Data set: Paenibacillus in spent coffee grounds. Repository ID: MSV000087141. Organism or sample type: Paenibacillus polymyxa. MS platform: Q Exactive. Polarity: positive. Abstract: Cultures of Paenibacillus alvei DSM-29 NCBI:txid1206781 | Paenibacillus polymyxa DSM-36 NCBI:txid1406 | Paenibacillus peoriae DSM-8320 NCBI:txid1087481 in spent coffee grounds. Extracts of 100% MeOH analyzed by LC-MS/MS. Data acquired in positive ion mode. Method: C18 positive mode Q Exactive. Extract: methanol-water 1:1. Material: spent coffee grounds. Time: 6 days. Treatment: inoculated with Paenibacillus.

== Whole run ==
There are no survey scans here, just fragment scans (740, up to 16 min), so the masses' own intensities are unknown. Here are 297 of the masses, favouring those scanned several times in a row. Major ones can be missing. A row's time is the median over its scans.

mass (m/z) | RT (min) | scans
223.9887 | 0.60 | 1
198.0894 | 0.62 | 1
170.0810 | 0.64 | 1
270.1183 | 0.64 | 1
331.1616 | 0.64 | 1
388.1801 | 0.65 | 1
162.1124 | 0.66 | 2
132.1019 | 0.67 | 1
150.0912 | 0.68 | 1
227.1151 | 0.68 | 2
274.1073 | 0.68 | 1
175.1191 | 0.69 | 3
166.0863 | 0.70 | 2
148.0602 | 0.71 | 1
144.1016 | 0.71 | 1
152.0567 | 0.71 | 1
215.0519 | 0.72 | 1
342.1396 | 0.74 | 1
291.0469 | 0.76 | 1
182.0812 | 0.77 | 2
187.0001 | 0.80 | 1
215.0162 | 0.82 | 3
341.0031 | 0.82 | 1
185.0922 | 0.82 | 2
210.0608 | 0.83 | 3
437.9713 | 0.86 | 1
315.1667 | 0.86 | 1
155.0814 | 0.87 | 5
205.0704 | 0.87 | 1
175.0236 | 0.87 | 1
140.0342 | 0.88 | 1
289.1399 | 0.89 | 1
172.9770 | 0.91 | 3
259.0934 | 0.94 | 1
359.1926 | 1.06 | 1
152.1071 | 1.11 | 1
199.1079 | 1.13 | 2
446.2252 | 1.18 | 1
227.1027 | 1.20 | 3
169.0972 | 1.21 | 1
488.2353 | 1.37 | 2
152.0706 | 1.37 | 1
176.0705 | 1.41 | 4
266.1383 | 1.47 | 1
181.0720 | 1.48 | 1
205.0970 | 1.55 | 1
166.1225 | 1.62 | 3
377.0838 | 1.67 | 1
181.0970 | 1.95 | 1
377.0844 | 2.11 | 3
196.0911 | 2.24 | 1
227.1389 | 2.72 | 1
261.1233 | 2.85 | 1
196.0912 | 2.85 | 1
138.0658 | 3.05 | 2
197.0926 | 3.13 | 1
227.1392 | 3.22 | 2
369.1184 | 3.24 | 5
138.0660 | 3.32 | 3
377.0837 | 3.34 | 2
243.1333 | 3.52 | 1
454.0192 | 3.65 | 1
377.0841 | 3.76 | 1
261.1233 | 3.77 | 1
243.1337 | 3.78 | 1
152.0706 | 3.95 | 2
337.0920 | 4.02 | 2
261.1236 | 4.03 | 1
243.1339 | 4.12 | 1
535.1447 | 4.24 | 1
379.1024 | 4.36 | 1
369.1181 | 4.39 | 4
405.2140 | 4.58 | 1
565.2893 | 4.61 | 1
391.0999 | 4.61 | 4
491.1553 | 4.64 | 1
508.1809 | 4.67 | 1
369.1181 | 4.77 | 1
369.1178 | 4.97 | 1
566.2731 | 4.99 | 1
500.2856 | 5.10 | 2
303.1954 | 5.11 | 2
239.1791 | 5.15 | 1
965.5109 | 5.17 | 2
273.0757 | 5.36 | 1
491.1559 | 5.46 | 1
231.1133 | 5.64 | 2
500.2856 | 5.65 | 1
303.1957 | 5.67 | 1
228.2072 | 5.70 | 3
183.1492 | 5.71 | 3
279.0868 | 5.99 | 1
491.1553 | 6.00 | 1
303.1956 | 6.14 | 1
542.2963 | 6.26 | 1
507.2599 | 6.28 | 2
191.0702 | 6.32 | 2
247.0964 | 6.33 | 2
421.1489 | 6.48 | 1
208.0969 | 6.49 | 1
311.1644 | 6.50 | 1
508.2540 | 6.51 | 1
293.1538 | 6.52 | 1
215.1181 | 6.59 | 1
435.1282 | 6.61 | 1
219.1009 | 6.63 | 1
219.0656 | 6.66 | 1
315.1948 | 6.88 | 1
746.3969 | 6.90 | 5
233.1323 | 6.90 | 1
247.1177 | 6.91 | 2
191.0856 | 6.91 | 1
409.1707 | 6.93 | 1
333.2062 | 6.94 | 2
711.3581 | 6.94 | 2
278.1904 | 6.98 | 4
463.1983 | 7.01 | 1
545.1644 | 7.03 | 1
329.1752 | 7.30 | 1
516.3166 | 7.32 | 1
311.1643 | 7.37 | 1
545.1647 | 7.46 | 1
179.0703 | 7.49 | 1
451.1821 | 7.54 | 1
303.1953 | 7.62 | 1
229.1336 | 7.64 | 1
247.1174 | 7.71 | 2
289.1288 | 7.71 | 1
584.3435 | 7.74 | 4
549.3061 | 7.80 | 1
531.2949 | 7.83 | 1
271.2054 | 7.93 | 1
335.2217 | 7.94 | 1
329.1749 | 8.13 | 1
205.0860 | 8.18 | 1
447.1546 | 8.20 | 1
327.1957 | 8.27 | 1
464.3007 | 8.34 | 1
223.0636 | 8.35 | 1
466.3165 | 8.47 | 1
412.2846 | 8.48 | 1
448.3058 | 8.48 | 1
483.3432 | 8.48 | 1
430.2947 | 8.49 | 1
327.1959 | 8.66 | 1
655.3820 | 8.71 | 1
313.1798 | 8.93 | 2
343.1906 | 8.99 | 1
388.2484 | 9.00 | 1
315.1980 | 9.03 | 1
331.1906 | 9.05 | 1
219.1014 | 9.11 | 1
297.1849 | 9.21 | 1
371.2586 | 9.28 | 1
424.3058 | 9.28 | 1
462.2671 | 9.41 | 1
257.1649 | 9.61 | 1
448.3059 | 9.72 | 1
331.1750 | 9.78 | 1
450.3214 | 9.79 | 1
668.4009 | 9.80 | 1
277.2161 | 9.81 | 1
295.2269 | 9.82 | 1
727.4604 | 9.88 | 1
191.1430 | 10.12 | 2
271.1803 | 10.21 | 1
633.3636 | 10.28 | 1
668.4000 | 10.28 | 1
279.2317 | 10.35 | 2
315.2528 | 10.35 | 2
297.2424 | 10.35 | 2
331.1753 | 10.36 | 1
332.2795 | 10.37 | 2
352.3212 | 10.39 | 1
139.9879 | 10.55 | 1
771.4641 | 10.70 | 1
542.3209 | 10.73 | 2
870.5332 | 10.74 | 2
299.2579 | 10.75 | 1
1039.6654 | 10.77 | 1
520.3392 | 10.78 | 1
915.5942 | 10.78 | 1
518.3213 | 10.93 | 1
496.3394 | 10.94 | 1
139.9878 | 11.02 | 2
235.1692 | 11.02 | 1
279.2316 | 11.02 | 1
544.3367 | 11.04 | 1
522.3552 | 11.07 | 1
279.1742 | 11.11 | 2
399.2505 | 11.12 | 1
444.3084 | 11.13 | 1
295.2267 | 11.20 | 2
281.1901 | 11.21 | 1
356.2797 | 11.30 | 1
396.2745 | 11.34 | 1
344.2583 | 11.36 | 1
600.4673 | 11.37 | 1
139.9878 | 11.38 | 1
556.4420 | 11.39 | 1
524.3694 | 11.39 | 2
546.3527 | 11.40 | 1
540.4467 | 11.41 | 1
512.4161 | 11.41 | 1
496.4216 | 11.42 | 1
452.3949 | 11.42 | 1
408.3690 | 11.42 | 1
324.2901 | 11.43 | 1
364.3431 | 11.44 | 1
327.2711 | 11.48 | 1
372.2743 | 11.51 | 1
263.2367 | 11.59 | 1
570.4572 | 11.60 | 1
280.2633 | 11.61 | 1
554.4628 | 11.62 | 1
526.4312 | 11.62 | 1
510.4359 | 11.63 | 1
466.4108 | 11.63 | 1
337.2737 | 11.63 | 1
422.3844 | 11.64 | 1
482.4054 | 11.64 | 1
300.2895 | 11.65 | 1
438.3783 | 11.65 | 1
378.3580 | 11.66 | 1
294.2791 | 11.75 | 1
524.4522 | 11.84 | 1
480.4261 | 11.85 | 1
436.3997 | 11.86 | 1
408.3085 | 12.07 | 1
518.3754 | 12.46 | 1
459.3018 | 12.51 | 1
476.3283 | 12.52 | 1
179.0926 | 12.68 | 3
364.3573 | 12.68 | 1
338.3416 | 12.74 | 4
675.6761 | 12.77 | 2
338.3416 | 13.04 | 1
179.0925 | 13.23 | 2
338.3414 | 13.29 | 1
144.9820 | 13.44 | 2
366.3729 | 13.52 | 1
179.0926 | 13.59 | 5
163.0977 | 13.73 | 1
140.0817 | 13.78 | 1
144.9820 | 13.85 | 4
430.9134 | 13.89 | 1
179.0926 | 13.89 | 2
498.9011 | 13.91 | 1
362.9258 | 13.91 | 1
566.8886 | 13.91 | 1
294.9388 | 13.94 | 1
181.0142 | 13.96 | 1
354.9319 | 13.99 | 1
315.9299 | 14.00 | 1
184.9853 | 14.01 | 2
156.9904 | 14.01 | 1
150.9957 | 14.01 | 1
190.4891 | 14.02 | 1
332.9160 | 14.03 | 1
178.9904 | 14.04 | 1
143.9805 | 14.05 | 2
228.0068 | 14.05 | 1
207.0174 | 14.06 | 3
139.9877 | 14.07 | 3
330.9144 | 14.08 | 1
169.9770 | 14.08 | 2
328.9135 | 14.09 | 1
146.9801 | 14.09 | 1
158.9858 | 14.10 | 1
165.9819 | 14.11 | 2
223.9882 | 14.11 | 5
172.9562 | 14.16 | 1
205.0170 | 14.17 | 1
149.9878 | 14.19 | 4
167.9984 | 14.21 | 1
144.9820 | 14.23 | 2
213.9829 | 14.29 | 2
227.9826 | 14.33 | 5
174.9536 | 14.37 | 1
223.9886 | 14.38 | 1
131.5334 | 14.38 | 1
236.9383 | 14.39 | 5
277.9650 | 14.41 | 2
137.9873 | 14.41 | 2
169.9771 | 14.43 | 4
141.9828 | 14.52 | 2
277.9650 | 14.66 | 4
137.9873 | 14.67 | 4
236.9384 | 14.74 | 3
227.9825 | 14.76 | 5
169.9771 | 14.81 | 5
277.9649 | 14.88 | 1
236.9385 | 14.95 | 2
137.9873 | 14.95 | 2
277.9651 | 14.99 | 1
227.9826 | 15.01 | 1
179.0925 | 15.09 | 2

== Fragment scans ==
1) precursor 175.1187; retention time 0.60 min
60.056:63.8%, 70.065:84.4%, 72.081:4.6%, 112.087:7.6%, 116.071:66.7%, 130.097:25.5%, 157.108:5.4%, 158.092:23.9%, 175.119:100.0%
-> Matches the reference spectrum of Arginine. Formula C6H14N4O2, ion [M+H]+, structure N(CCCC(N)C(=O)O)C(=N)N. Belongs to Organic acids and derivatives > Carboxylic acids and derivatives.
Fragment ions: 70.065: C4H8N+; 72.081: C4H10N+; 112.087: C5H10N3+ loss of CH5NO2; 116.071: C5H10NO2+ (*CCCC(N)C(=O)O); 130.097: C5H12N3O+ loss of CH3NO; 157.108: C6H13N4O+ loss of H2O; 158.092: C6H12N3O2+ loss of NH3; 175.119: precursor

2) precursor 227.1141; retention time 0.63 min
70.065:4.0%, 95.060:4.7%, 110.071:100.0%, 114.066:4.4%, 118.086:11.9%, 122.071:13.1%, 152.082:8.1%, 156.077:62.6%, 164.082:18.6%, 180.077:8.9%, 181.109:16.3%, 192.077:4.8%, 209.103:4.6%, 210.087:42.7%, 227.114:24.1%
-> Carnosine, C9H14N4O3, [M+H]+, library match (level 2). SMILES NCCC(=O)NC(Cc1c[nH]cn1)C(=O)O. Class: Peptidomimetics.
Fragment ions: 95.060: C5H7N2+; 110.071: C5H8N3+ histidine immonium; 122.071: C6H8N3+; 152.082: C7H10N3O+ loss of C2H5NO2; 156.077: C6H10N3O2+ (*NC(Cc1c[nH]cn1)C(=O)O); 164.082: C8H10N3O+ loss of CH5NO2; 180.077: C8H10N3O2+ loss of CH5NO; 181.109: C8H13N4O+ loss of CH2O2; 192.077: C9H10N3O2+ loss of H2O + NH3; 209.103: C9H13N4O2+ loss of H2O; 210.087: C9H12N3O3+ loss of NH3; 227.114: precursor

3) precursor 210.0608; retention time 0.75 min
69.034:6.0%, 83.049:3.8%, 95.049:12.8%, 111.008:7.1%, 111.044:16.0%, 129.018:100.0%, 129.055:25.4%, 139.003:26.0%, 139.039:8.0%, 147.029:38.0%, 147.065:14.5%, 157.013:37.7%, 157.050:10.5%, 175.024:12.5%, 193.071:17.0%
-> Putatively Citric acid (C6H8O7, [M+NH4]+): O=C(O)CC(O)(CC(=O)O)C(=O)O. Class: Organic acids and derivatives > Carboxylic acids and derivatives.
Fragment ions: 69.034: C4H5O+; 83.049: C5H7O+; 111.008: C5H3O3+; 129.018: C5H5O4+; 147.029: C5H7O5+ loss of CH5NO2; 157.013: C6H5O5+ loss of 2 H2O + NH3; 175.024: C6H7O6+ loss of H2O + NH3

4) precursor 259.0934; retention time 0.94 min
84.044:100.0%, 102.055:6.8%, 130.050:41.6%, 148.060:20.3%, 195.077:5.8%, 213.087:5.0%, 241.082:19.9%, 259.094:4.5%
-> Tentatively Glu-glu, NC(CCC(=O)O)C(=O)NC(CCC(=O)O)C(=O)O or a related isomer (C10H16N2O7, [M+H-H2O]+). Confidence 0.54. Likely class: Carboxylic acids and derivatives.
Fragment ions: 84.044: C4H6NO+; 102.055: C4H8NO2+; 130.050: C5H8NO3+; 148.060: C5H10NO4+; 195.077: C9H11N2O3+ loss of CH2O2 + H2O; 213.087: C9H13N2O4+ loss of CH2O2; 241.082: C10H13N2O5+ loss of H2O; 259.094: precursor

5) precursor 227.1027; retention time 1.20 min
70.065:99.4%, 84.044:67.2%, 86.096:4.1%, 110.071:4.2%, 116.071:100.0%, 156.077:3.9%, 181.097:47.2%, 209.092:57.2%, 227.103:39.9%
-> Level 2: PyroGlu-Pro | C10H14N2O4 | [M+H]+ | O=C1CCC(C(=O)N2CCCC2C(=O)O)N1 Isomers are not excluded. (Organic acids and derivatives > Carboxylic acids and derivatives).
Fragment ions: 70.065: C4H8N+ pyrrolinium (proline/pyrrolidine immonium); 84.044: C4H6NO+ (*C1CCC(=O)N1); 86.096: C5H12N+; 116.071: C5H10NO2+; 181.097: C9H13N2O2+ loss of CH2O2; 209.092: C10H13N2O3+ loss of H2O; 227.103: precursor

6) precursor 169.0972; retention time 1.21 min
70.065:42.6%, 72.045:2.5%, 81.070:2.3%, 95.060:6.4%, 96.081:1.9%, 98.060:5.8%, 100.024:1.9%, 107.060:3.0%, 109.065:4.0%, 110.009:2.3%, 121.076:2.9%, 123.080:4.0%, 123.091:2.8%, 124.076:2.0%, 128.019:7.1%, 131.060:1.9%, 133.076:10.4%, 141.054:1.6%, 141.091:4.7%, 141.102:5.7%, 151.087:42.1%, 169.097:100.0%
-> [M+H]+ of C8H12N2O2; best candidate, uncertain: Cyclo(-Ala-Pro), CC1N=C(O)C2CCCN2C1=O. Confidence 0.53.
Possible structures for C8H12N2O2 [M+H]+ (probability): Cyclo(-Ala-Pro), CC1N=C(O)C2CCCN2C1=O 53%; N-ethenyl-N-[2-[ethenyl(formyl)amino]ethyl]formamide, C=CN(C=O)CCN(C=C)C=O 3%; 3-[2-[[(Z)-3-oxoprop-1-enyl]amino]ethylamino]prop-2-enal, O=CC=CNCCNC=CC=O 3%; something else 41%
Fragment ions: 70.065: C4H8N+ loss of C4H5NO2; 72.045: C3H6NO+ loss of C5H7NO; 81.070: C6H9+ loss of C2H4N2O2; 95.060: C5H7N2+ loss of C3H6O2; 96.081: C6H10N+ loss of C2H3NO2; 98.060: C5H8NO+ loss of C3H5NO; 107.060: C6H7N2+ loss of C2H6O2; 109.065: C7H9O+ loss of CH4N2O; 121.076: C7H9N2+ loss of CH4O2; 123.091: C7H11N2+ loss of CH2O2; 124.076: C7H10NO+ loss of CH3NO; 133.076: C8H9N2+ loss of 2 H2O; 141.102: C7H13N2O+ loss of CO; 151.087: C8H11N2O+ loss of H2O; 169.097: precursor

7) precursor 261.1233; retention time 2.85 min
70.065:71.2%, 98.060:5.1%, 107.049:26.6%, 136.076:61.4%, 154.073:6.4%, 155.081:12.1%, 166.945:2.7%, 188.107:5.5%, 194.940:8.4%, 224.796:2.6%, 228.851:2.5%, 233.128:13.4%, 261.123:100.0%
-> [M+H]+, C14H16N2O3, O=C1C(Cc2ccc(O)cc2)N=C(O)C2CCCN12, cyclo(tyrosyl-prolyl) [level 2]. Belongs to Carboxylic acids and derivatives.
Fragment ions: 70.065: C4H8N+ pyrrolinium (proline/pyrrolidine immonium); 98.060: C5H8NO+; 107.049: C7H7O+ hydroxybenzyl; 136.076: C8H10NO+ tyrosine immonium; 155.081: C7H11N2O2+ (*C1N=C(O)C2CCCN2C1=O); 188.107: C12H14NO+ loss of C2H3NO2; 233.128: C13H17N2O2+ loss of CO; 261.123: precursor

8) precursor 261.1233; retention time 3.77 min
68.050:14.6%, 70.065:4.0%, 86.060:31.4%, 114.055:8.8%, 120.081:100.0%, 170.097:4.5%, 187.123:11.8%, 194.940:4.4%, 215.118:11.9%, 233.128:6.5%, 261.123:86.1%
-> Likely cyclo(-L-Phe-D-6-Hyp), O=C1C(Cc2ccccc2)N=C(O)C2(O)CCCN12 or a close isomer (C14H16N2O3, [M+H]+). Confidence 0.73. Likely class: Carboxylic acids and derivatives.
Fragment ions: 68.050: C4H6N+; 70.065: C4H8N+; 86.060: C4H8NO+; 114.055: C5H8NO2+; 120.081: C8H10N+; 170.097: C12H12N+ loss of C2H5NO3; 187.123: C12H15N2+ loss of C2H2O3; 215.118: C13H15N2O+ loss of CH2O2; 233.128: C13H17N2O2+ loss of CO; 261.123: precursor

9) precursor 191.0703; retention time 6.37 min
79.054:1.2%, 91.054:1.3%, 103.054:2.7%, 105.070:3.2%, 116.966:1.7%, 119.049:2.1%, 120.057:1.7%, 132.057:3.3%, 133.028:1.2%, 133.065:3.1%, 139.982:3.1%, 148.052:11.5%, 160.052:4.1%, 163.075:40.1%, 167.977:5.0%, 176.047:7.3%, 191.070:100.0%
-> C11H12O4, seen as [M+H-H2O]+. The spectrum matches 3,4-Dimethoxycinnamic acid, COc1ccc(C=CC(=O)O)cc1OC (MSI level 2). Regioisomers cannot be ruled out by MS2. (Cinnamic acids and derivatives).
Fragment ions: 79.054: C6H7+; 103.054: C8H7+ loss of C3H4O3; 105.070: C8H9+ loss of C3H2O3; 119.049: C8H7O+ loss of C3H4O2; 133.028: C8H5O2+ loss of C3H6O; 133.065: C9H9O+ loss of C2H2O2; 148.052: C9H8O2+•; 160.052: C10H8O2+•; 163.075: C10H11O2+ loss of CO; 176.047: C10H8O3+•; 191.070: precursor

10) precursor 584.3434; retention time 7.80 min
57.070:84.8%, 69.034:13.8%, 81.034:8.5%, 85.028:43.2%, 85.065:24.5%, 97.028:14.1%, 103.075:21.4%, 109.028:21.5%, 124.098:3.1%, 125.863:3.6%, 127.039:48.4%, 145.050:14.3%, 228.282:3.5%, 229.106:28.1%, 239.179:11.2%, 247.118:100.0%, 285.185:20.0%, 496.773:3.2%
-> Tentatively C=C1C2CCC3C4(C)CC(OC5OC(COC(=O)CC(C)C)C(O)C(O)C5O)CC(C(=O)O)C4CCC3(C2)C1O or a related isomer (C30H46O10, [M+NH4]+). Confidence 0.51. Likely class: Prenol lipids.
Possible structures for C30H46O10 [M+NH4]+ (probability): C=C1C2CCC3C4(C)CC(OC5OC(COC(=O)CC(C)C)C(O)C(O)C5O)CC(C(=O)O)C4CCC3(C2)C1O 31%; C=C1C2CCC3C4(C)CC(OC5OC(CO)C(O)C(O)C5OC(=O)CC(C)C)CC(C(=O)O)C4CCC3(C2)C1O 30%; something else 39%
Fragment ions: 57.070: C4H9+; 69.034: C4H5O+; 81.034: C5H5O+; 85.028: C4H5O2+; 85.065: C5H9O+; 97.028: C5H5O2+; 103.075: C5H11O2+; 109.028: C6H5O2+; 127.039: C6H7O3+; 145.050: C6H9O4+; 239.179: C18H23+; 247.118: C11H19O6+; 285.185: C19H25O2+

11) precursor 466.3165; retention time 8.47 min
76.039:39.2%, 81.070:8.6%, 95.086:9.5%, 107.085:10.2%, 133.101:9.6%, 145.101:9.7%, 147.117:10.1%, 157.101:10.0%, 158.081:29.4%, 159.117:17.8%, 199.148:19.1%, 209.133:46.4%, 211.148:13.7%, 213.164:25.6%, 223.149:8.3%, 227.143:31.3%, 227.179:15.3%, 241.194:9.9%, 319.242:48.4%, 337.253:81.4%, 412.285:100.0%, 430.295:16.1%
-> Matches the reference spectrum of glycocholic acid. Formula C26H43NO6, ion [M+H]+, structure CC(CCC(=O)NCC(=O)O)C1CCC2C3C(O)CC4CC(O)CCC4(C)C3CC(O)C12C. Stereochemistry is not determined. Belongs to Steroids and steroid derivatives.
Fragment ions: 76.039: C2H6NO2+; 81.070: C6H9+; 95.086: C7H11+; 107.085: C8H11+; 133.101: C10H13+; 145.101: C11H13+; 147.117: C11H15+; 157.101: C12H13+; 158.081: C7H12NO3+ (*C(C)CCC(=O)NCC(=O)O); 159.117: C12H15+; 199.148: C15H19+; 209.133: C16H17+; 211.148: C16H19+; 213.164: C16H21+; 223.149: C17H19+; 227.143: C16H19O+; 227.179: C17H23+; 241.194: C18H25+; 319.242: C24H31+; 337.253: C24H33O+; 412.285: C26H38NO3+ loss of 3 H2O; 430.295: C26H40NO4+ loss of 2 H2O

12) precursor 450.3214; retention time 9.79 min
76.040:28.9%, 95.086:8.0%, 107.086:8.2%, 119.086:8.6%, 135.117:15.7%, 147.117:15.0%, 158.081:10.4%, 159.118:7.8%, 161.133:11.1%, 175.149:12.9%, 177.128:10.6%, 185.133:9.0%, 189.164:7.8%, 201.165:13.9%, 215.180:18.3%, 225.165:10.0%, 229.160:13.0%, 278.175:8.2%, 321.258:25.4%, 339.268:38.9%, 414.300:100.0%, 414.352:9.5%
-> Level 3: C26H43NO5 | [M+H]+ | Glycoursodeoxycholic acid or isomer | C1CC2C(C(O)CC3CC(O)CCC32C)C2CCC(C(C)CCC(=O)NCC(=O)O)C12C Could also be glycodeoxycholic acid (CC(CCC(=O)NCC(=O)O)C1CCC2C3CCC4CC(O)CCC4(C)C3CC(O)C12C). Belongs to Lipids and lipid-like molecules / Steroids and steroid derivatives.
Fragment ions: 76.040: C2H6NO2+; 95.086: C7H11+; 107.086: C8H11+; 119.086: C9H11+; 135.117: C10H15+; 147.117: C11H15+; 158.081: C7H12NO3+; 161.133: C12H17+; 175.149: C13H19+; 177.128: C12H17O+; 185.133: C14H17+; 189.164: C14H21+; 215.180: C16H23+; 225.165: C17H21+; 229.160: C16H21O+; 321.258: C24H33+; 339.268: C24H35O+; 414.300: C26H40NO3+ loss of 2 H2O

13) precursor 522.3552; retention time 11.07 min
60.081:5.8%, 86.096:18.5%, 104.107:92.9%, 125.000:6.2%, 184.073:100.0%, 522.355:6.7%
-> [M+H]+ of LPC 18:1, C26H52NO7P (rule-based lipid annotation). Double-bond position and branching are not determined.
Fragment ions: 60.081: C3H10N+; 86.096: C5H12N+; 104.107: C5H14NO+; 125.000: C2H6O4P+; 184.073: C5H15NO4P+; 522.355: precursor

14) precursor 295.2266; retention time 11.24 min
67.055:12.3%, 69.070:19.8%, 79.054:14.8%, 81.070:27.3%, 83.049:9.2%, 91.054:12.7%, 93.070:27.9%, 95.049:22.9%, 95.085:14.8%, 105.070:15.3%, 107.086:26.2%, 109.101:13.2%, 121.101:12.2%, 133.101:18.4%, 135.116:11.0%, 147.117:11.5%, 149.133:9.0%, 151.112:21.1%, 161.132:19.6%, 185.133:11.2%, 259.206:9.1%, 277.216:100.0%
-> Tentatively the lipid FA 18:3;O (C18H30O3, [M+H]+). Confidence 0.54.
Fragment ions: 67.055: C5H7+; 69.070: C5H9+; 79.054: C6H7+; 81.070: C6H9+; 83.049: C5H7O+; 91.054: C7H7+; 93.070: C7H9+; 95.049: C6H7O+; 95.085: C7H11+; 105.070: C8H9+; 107.086: C8H11+; 109.101: C8H13+; 121.101: C9H13+; 133.101: C10H13+; 135.116: C10H15+; 147.117: C11H15+; 149.133: C11H17+; 151.112: C10H15O+; 161.132: C12H17+; 259.206: C18H27O+ loss of 2 H2O; 277.216: C18H29O2+ loss of H2O

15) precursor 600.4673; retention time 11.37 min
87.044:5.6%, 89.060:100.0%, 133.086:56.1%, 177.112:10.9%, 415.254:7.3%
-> Likely Polidocanol, CCCCCCCCCCCCOCCOCCOCCOCCOCCOCCOCCOCCOCCO or a close isomer (C30H62O10, [M+NH4]+). Confidence 0.87. Likely class: Organooxygen compounds.
Fragment ions: 87.044: C4H7O2+; 89.060: C4H9O2+; 133.086: C6H13O3+; 177.112: C8H17O4+; 415.254: C18H39O10+

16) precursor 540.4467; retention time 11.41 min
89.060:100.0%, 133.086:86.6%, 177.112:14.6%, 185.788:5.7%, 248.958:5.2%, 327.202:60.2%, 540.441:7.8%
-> Tentatively CCCCCCCCCCCCCCOCCOCCOCCOCCOCCOCCOCCO or a related isomer (C28H58O8, [M+NH4]+). Confidence 0.61. Likely class: Organooxygen compounds.
Fragment ions: 327.202: C14H31O8+; 540.441: precursor

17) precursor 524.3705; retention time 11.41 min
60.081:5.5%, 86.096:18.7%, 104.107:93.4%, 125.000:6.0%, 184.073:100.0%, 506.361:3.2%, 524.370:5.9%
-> lysophosphatidylcholine; LPC 18:0; C26H54NO7P; [M+H]+.
Fragment ions: 60.081: C3H10N+; 86.096: C5H12N+; 104.107: C5H14NO+; 125.000: C2H6O4P+; 184.073: C5H15NO4P+; 524.370: precursor

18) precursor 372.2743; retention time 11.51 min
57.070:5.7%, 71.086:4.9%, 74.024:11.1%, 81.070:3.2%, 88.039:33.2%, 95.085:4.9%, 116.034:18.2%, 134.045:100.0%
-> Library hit: CCCCCCCCCCCCCCCC(=O)NC(CC(=O)O)C(=O)O; C20H37NO5; [M+H]+. Chain isomers are possible.
Fragment ions: 81.070: C6H9+; 88.039: C3H6NO2+; 95.085: C7H11+; 116.034: C4H6NO3+; 134.045: C4H8NO4+

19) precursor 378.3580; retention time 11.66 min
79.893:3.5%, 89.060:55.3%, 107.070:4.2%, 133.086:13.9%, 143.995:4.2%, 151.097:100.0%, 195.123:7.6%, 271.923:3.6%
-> Tentatively 2-[2-(2-pentadecoxyethoxy)ethoxy]ethanol, CCCCCCCCCCCCCCCOCCOCCOCCO or a related isomer (C21H44O4, [M+NH4]+). Confidence 0.63. Likely class: Organooxygen compounds.
Fragment ions: 107.070: C4H11O3+; 151.097: C6H15O4+

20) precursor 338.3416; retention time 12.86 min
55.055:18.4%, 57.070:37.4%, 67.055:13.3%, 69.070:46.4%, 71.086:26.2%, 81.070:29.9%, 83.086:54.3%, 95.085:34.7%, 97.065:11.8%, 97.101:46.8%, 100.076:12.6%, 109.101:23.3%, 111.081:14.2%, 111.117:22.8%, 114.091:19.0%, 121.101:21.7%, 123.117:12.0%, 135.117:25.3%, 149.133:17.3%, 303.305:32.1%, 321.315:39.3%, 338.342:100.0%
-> C22H43NO, seen as [M+H]+: FA 22:1 amide. (fatty acid amide).
Fragment ions: 55.055: C4H7+; 57.070: C4H9+; 67.055: C5H7+; 69.070: C5H9+; 71.086: C5H11+; 81.070: C6H9+; 83.086: C6H11+; 95.085: C7H11+; 97.065: C6H9O+; 97.101: C7H13+; 100.076: C5H10NO+; 109.101: C8H13+; 111.081: C7H11O+; 111.117: C8H15+; 114.091: C6H12NO+; 121.101: C9H13+; 123.117: C9H15+; 135.117: C10H15+; 149.133: C11H17+; 303.305: C22H39+ loss of H2O + NH3; 321.315: C22H41O+ loss of NH3; 338.342: precursor

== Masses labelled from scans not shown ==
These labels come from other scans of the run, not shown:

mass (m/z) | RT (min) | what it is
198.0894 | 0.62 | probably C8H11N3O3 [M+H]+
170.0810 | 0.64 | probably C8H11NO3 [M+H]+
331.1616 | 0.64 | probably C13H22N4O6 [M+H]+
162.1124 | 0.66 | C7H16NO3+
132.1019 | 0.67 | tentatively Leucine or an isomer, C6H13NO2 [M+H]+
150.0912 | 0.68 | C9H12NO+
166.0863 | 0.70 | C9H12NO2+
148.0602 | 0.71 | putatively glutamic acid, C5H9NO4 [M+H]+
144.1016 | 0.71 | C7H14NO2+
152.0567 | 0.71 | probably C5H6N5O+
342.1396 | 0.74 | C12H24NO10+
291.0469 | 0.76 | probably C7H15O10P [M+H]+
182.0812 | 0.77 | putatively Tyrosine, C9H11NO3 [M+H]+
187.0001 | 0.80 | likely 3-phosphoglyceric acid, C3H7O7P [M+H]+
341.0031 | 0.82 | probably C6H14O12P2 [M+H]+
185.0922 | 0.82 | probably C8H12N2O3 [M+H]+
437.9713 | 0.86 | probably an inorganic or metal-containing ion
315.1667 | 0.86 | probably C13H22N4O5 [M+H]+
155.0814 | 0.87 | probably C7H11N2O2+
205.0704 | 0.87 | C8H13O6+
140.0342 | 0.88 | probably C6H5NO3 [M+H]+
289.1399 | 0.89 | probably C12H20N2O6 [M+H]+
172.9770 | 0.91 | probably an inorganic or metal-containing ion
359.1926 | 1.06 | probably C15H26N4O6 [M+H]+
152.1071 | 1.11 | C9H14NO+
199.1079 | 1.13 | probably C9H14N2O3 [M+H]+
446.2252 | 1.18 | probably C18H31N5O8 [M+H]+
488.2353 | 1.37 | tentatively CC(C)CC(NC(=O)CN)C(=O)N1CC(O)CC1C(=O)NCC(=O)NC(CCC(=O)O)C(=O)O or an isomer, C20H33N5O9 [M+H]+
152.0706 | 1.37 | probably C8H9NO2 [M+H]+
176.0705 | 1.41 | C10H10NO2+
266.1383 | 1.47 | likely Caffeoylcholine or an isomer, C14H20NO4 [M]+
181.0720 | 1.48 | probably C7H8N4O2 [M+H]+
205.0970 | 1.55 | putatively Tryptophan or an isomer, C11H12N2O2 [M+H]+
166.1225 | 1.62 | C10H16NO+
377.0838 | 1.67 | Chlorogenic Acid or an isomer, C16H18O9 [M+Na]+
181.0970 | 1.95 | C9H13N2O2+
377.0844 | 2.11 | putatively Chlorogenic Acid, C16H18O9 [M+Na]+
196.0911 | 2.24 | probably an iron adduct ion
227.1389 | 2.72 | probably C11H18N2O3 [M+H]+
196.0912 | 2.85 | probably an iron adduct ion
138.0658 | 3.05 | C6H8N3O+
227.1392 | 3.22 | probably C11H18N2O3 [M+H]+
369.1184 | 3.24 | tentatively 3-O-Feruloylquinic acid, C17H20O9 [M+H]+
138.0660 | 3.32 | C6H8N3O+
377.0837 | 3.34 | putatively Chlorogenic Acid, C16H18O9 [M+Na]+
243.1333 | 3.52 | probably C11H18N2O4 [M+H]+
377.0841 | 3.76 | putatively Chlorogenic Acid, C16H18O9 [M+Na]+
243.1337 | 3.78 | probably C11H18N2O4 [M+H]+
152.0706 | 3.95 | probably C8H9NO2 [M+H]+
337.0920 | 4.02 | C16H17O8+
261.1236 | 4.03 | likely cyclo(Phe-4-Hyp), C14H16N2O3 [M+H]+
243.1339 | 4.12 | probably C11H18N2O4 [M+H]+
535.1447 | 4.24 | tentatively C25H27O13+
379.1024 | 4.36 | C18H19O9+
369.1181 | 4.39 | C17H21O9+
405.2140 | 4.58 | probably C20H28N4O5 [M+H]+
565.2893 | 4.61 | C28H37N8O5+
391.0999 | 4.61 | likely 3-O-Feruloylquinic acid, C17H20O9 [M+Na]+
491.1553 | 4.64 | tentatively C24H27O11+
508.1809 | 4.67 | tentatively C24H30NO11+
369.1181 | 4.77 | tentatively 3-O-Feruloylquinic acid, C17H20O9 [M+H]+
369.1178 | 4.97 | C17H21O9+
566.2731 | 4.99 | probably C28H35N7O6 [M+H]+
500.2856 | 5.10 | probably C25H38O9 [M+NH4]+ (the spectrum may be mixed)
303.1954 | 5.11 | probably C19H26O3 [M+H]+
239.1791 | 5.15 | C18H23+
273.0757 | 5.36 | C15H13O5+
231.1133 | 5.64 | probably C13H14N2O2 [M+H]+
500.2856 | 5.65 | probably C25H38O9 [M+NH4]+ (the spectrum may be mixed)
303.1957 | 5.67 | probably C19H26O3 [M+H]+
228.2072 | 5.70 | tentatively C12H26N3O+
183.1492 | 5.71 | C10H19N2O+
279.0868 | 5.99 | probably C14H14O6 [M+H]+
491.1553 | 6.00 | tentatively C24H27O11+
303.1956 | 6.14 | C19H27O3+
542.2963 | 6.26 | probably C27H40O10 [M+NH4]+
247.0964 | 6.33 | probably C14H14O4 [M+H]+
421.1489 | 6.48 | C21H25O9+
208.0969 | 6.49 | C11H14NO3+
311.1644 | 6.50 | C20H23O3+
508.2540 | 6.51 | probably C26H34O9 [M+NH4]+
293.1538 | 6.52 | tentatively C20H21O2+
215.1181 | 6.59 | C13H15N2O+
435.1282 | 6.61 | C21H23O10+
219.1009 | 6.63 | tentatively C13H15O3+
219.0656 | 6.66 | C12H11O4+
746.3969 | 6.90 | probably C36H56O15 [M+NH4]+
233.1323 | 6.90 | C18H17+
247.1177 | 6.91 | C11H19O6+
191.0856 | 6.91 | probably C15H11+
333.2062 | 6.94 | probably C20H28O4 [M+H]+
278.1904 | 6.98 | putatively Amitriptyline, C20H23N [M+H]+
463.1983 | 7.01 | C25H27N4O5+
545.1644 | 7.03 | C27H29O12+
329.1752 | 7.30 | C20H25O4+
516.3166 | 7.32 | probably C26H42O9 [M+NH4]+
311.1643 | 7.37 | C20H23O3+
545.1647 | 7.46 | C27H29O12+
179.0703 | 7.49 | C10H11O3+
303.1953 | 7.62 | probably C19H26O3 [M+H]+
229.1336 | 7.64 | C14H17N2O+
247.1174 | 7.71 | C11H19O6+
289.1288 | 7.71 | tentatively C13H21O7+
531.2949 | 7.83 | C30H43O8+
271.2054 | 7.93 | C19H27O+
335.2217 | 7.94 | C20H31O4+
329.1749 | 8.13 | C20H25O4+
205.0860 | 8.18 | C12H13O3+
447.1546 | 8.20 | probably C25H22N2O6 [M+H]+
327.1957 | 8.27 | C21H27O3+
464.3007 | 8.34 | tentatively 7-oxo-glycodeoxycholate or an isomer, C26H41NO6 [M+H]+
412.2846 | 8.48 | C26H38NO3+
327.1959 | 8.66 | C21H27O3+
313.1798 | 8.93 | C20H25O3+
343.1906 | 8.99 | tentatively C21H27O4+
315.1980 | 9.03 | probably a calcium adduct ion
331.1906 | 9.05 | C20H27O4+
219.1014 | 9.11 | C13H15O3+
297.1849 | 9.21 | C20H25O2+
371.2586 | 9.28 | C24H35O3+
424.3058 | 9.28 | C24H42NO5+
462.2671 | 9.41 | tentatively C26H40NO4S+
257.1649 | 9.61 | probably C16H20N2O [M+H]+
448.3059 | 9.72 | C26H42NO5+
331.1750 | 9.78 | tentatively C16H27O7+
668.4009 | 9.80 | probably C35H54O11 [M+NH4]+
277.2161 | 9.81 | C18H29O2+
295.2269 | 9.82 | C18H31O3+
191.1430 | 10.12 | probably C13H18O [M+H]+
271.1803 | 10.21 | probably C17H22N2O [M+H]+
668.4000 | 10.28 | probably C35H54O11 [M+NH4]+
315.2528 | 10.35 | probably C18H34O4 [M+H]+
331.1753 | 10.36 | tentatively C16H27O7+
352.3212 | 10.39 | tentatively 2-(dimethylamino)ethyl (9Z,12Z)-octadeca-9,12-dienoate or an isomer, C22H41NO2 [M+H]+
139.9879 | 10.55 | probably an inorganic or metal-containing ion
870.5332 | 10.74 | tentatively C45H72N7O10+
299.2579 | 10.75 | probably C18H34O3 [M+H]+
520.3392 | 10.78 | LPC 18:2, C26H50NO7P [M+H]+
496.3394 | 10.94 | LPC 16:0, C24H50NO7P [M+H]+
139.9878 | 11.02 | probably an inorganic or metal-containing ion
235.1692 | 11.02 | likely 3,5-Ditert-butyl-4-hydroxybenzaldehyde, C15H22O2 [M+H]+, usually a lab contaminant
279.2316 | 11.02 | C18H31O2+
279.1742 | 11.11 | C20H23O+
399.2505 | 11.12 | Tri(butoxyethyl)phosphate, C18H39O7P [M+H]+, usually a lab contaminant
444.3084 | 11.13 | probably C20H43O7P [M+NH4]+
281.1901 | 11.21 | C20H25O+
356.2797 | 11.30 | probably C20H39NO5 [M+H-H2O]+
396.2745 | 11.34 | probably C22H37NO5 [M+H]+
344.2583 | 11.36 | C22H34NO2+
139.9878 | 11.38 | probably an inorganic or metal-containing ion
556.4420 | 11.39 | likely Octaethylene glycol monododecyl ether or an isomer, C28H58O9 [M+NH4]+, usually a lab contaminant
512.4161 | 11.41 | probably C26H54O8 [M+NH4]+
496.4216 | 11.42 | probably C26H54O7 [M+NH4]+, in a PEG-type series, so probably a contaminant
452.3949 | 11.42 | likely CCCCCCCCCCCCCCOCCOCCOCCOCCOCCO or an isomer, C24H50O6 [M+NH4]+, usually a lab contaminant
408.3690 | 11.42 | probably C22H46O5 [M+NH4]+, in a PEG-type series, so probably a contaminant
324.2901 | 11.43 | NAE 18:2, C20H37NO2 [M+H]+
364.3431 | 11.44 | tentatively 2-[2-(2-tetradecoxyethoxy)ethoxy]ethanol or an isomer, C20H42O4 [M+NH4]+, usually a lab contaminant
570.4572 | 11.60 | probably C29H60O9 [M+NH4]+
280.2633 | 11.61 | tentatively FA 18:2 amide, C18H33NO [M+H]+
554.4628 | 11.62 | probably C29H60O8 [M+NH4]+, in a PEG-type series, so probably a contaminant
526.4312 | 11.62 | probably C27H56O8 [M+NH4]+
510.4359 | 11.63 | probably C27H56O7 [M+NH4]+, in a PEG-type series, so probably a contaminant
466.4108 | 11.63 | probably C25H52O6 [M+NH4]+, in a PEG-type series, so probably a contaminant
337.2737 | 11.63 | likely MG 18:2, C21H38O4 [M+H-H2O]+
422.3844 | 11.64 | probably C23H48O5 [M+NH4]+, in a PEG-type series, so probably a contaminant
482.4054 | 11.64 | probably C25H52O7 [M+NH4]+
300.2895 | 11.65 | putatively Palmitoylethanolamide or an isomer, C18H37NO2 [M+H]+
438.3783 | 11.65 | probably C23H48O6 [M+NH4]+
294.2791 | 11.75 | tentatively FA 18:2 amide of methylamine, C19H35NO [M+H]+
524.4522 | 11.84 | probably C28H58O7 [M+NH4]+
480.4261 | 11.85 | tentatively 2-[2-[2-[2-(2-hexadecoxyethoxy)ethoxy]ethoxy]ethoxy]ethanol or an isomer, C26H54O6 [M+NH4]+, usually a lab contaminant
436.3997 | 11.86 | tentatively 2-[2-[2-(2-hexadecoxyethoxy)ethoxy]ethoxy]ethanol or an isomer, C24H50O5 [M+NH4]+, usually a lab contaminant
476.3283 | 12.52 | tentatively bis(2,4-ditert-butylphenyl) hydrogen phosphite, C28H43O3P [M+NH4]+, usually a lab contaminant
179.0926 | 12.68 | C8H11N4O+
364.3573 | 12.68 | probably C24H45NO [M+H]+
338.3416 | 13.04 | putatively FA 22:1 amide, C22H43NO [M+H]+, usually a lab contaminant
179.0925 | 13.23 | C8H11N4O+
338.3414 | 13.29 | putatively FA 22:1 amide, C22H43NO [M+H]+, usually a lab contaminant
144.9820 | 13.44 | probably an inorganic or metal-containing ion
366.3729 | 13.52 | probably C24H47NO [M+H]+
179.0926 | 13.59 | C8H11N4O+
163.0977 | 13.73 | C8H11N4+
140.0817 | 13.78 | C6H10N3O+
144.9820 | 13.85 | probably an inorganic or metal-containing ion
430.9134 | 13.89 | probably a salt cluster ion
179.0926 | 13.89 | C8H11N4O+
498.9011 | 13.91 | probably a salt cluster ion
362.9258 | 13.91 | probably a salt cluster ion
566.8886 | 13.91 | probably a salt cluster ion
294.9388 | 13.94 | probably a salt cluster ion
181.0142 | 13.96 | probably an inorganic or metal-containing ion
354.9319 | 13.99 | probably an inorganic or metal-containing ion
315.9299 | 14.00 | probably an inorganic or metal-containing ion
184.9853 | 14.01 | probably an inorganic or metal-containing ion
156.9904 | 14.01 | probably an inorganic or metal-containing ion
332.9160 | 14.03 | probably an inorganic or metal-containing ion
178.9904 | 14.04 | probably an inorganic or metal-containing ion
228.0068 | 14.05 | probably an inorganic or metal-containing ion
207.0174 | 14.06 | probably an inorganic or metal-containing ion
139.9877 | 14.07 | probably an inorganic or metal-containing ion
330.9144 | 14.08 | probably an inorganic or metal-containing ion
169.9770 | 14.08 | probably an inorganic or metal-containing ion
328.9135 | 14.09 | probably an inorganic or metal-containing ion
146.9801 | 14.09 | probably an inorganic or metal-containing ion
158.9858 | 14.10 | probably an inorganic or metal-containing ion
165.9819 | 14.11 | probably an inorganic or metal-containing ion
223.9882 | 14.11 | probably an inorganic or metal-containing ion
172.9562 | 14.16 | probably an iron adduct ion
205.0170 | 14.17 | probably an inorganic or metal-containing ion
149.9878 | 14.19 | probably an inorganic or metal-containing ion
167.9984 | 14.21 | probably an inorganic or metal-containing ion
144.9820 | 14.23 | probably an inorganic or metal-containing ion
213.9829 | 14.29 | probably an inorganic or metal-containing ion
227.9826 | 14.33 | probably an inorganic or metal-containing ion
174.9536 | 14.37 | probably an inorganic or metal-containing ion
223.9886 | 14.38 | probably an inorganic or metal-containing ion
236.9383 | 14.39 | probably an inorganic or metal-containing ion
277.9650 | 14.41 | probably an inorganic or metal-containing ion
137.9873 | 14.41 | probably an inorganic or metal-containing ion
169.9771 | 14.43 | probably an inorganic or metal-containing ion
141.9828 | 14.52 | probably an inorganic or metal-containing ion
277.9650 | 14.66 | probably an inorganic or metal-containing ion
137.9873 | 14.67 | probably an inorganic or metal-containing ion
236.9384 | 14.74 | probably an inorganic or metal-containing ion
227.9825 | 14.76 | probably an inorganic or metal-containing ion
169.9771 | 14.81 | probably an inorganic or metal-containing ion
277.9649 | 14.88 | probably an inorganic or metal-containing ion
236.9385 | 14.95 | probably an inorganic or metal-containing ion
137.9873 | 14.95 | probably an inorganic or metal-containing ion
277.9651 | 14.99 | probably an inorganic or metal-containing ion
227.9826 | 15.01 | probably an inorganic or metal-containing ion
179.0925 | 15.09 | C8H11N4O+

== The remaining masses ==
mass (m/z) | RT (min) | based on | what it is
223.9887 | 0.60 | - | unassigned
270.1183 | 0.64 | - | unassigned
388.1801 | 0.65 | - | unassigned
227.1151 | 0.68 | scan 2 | putatively Carnosine, C9H14N4O3 [M+H]+
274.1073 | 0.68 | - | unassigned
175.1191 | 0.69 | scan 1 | putatively Arginine, C6H14N4O2 [M+H]+
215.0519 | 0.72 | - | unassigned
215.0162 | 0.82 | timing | probably [M+Na]+ of the molecule that gives 210.0608 (putatively Citric acid)
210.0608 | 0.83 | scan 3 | putatively Citric acid, C6H8O7 [M+NH4]+
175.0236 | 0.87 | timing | probably [M+H-H2O]+ of the molecule that gives 210.0608 (putatively Citric acid)
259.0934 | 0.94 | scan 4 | tentatively Glu-glu or an isomer, C10H16N2O7 [M+H-H2O]+
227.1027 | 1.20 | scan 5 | putatively PyroGlu-Pro, C10H14N2O4 [M+H]+
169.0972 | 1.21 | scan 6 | tentatively Cyclo(-Ala-Pro), C8H12N2O2 [M+H]+
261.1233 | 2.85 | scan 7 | putatively cyclo(tyrosyl-prolyl), C14H16N2O3 [M+H]+
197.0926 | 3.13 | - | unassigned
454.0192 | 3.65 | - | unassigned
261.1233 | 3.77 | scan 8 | likely cyclo(-L-Phe-D-6-Hyp) or an isomer, C14H16N2O3 [M+H]+
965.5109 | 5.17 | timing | probably [2M+H]+ of the molecule that gives 500.2856 (C25H38O9)
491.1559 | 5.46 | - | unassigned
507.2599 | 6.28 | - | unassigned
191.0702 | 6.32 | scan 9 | putatively 3,4-Dimethoxycinnamic acid, C11H12O4 [M+H-H2O]+
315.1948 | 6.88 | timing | probably [M+H-H2O]+ of the molecule that gives 333.2062 (C20H28O4)
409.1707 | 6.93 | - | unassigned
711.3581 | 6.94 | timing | probably [M+H-H2O]+ of the molecule that gives 746.3969 (C36H56O15)
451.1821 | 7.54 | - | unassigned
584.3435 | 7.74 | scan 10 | tentatively C=C1C2CCC3C4(C)CC(OC5OC(COC(=O)CC(C)C)C(O)C(O)C5O)CC(C(=O)O)C4CCC3(C2)C1O or an isomer, C30H46O10 [M+NH4]+
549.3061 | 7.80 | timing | probably [M+H-H2O]+ of the molecule that gives 584.3435 (C30H46O10)
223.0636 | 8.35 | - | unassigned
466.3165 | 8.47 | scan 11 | putatively glycocholic acid, C26H43NO6 [M+H]+
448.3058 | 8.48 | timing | probably [M+H-H2O]+ of the molecule that gives 466.3165 (putatively glycocholic acid)
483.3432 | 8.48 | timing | probably [M+NH4]+ of the molecule that gives 466.3165 (putatively glycocholic acid)
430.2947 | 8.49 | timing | probably [M+H-2H2O]+ of the molecule that gives 466.3165 (putatively glycocholic acid)
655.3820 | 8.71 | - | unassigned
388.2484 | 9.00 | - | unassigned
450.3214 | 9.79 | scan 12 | tentatively Glycoursodeoxycholic acid or an isomer, C26H43NO5 [M+H]+
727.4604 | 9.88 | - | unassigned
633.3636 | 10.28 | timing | probably [M+H-H2O]+ of the molecule that gives 668.4000 (C35H54O11)
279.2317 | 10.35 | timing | probably [M+H-2H2O]+ of the molecule that gives 315.2528 (C18H34O4)
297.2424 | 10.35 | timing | probably [M+H-H2O]+ of the molecule that gives 315.2528 (C18H34O4)
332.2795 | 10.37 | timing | probably [M+NH4]+ of the molecule that gives 315.2528 (C18H34O4)
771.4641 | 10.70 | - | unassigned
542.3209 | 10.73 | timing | probably [M+Na]+ of the molecule that gives 520.3392 (LPC 18:2)
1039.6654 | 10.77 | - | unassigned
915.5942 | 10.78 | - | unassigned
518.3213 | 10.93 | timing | probably [M+Na]+ of the molecule that gives 496.3394 (LPC 16:0)
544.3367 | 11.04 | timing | probably [M+Na]+ of the molecule that gives 522.3552 (LPC 18:1)
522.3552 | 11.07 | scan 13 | LPC 18:1, C26H52NO7P [M+H]+
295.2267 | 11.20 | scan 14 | tentatively FA 18:3;O, C18H30O3 [M+H]+
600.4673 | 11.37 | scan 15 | likely Polidocanol or an isomer, C30H62O10 [M+NH4]+, usually a lab contaminant
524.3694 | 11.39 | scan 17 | LPC 18:0, C26H54NO7P [M+H]+
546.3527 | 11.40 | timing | probably [M+Na]+ of the molecule that gives 524.3694 (LPC 18:0)
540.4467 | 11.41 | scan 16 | tentatively CCCCCCCCCCCCCCOCCOCCOCCOCCOCCOCCOCCO or an isomer, C28H58O8 [M+NH4]+, usually a lab contaminant
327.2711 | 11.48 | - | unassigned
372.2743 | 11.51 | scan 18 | putatively CCCCCCCCCCCCCCCC(=O)NC(CC(=O)O)C(=O)O or an isomer, C20H37NO5 [M+H]+
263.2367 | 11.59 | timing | probably [M+H-NH3]+ of the molecule that gives 280.2633 (tentatively FA 18:2 amide)
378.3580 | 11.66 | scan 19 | tentatively 2-[2-(2-pentadecoxyethoxy)ethoxy]ethanol or an isomer, C21H44O4 [M+NH4]+, usually a lab contaminant
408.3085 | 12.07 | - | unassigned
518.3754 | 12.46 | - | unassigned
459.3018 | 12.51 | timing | probably [M+H]+ of the molecule that gives 476.3283 (C28H43O3P), usually a lab contaminant
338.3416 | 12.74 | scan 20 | putatively FA 22:1 amide, C22H43NO [M+H]+, usually a lab contaminant
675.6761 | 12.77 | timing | probably [2M+H]+ of the molecule that gives 338.3416 (putatively FA 22:1 amide), usually a lab contaminant
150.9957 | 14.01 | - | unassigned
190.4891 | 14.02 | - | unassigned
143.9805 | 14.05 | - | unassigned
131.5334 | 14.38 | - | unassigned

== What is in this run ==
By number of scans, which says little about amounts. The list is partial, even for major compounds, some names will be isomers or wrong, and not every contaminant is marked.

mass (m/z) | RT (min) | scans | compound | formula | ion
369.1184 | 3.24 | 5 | tentatively 3-O-Feruloylquinic acid | C17H20O9 | [M+H]+
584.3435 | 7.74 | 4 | tentatively C=C1C2CCC3C4(C)CC(OC5OC(COC(=O)CC(C)C)C(O)C(O)C5O)CC(C(=O)O)C4CCC3(C2)C1O or an isomer | C30H46O10 | [M+NH4]+
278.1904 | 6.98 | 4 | putatively Amitriptyline | C20H23N | [M+H]+
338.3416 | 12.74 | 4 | putatively FA 22:1 amide, usually a lab contaminant | C22H43NO | [M+H]+
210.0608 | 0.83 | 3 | putatively Citric acid | C6H8O7 | [M+NH4]+
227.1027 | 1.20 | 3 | putatively PyroGlu-Pro | C10H14N2O4 | [M+H]+
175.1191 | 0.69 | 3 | putatively Arginine | C6H14N4O2 | [M+H]+
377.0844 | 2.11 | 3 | putatively Chlorogenic Acid | C16H18O9 | [M+Na]+
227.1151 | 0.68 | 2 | putatively Carnosine | C9H14N4O3 | [M+H]+
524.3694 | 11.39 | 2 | LPC 18:0 | C26H54NO7P | [M+H]+
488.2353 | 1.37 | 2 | tentatively CC(C)CC(NC(=O)CN)C(=O)N1CC(O)CC1C(=O)NCC(=O)NC(CCC(=O)O)C(=O)O or an isomer | C20H33N5O9 | [M+H]+
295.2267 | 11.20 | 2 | tentatively FA 18:3;O | C18H30O3 | [M+H]+
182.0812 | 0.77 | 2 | putatively Tyrosine | C9H11NO3 | [M+H]+
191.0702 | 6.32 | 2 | putatively 3,4-Dimethoxycinnamic acid | C11H12O4 | [M+H-H2O]+
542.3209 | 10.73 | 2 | LPC 18:2 | C26H50NO7P | probably [M+Na]+
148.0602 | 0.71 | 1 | putatively glutamic acid | C5H9NO4 | [M+H]+
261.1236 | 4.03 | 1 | likely cyclo(Phe-4-Hyp) | C14H16N2O3 | [M+H]+
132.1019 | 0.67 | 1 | tentatively Leucine or an isomer | C6H13NO2 | [M+H]+
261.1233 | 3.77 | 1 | likely cyclo(-L-Phe-D-6-Hyp) or an isomer | C14H16N2O3 | [M+H]+
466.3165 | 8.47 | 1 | putatively glycocholic acid | C26H43NO6 | [M+H]+
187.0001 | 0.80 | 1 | likely 3-phosphoglyceric acid | C3H7O7P | [M+H]+
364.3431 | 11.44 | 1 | tentatively 2-[2-(2-tetradecoxyethoxy)ethoxy]ethanol or an isomer, usually a lab contaminant | C20H42O4 | [M+NH4]+
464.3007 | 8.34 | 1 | tentatively 7-oxo-glycodeoxycholate or an isomer | C26H41NO6 | [M+H]+
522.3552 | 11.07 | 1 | LPC 18:1 | C26H52NO7P | [M+H]+
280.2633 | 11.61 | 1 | tentatively FA 18:2 amide | C18H33NO | [M+H]+
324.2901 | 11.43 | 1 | NAE 18:2 | C20H37NO2 | [M+H]+
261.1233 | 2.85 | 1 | putatively cyclo(tyrosyl-prolyl) | C14H16N2O3 | [M+H]+
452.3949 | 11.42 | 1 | likely CCCCCCCCCCCCCCOCCOCCOCCOCCOCCO or an isomer, usually a lab contaminant | C24H50O6 | [M+NH4]+
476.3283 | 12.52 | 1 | tentatively bis(2,4-ditert-butylphenyl) hydrogen phosphite, usually a lab contaminant | C28H43O3P | [M+NH4]+
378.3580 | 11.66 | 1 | tentatively 2-[2-(2-pentadecoxyethoxy)ethoxy]ethanol or an isomer, usually a lab contaminant | C21H44O4 | [M+NH4]+
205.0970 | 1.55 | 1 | putatively Tryptophan or an isomer | C11H12N2O2 | [M+H]+
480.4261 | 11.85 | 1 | tentatively 2-[2-[2-[2-(2-hexadecoxyethoxy)ethoxy]ethoxy]ethoxy]ethanol or an isomer, usually a lab contaminant | C26H54O6 | [M+NH4]+
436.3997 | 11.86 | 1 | tentatively 2-[2-[2-(2-hexadecoxyethoxy)ethoxy]ethoxy]ethanol or an isomer, usually a lab contaminant | C24H50O5 | [M+NH4]+
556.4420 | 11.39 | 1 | likely Octaethylene glycol monododecyl ether or an isomer, usually a lab contaminant | C28H58O9 | [M+NH4]+
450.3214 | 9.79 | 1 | tentatively Glycoursodeoxycholic acid or an isomer | C26H43NO5 | [M+H]+
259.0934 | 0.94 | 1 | tentatively Glu-glu or an isomer | C10H16N2O7 | [M+H-H2O]+
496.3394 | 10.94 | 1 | LPC 16:0 | C24H50NO7P | [M+H]+
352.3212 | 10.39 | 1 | tentatively 2-(dimethylamino)ethyl (9Z,12Z)-octadeca-9,12-dienoate or an isomer | C22H41NO2 | [M+H]+
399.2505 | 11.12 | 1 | Tri(butoxyethyl)phosphate, usually a lab contaminant | C18H39O7P | [M+H]+
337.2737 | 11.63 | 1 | likely MG 18:2 | C21H38O4 | [M+H-H2O]+
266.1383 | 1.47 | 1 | likely Caffeoylcholine or an isomer | C14H20NO4 | [M]+
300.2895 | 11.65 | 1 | putatively Palmitoylethanolamide or an isomer | C18H37NO2 | [M+H]+
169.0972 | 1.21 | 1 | tentatively Cyclo(-Ala-Pro) | C8H12N2O2 | [M+H]+
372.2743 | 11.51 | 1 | putatively CCCCCCCCCCCCCCCC(=O)NC(CC(=O)O)C(=O)O or an isomer | C20H37NO5 | [M+H]+
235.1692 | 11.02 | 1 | likely 3,5-Ditert-butyl-4-hydroxybenzaldehyde, usually a lab contaminant | C15H22O2 | [M+H]+
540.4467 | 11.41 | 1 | tentatively CCCCCCCCCCCCCCOCCOCCOCCOCCOCCOCCOCCO or an isomer, usually a lab contaminant | C28H58O8 | [M+NH4]+
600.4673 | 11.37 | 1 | likely Polidocanol or an isomer, usually a lab contaminant | C30H62O10 | [M+NH4]+
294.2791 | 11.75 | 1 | tentatively FA 18:2 amide of methylamine | C19H35NO | [M+H]+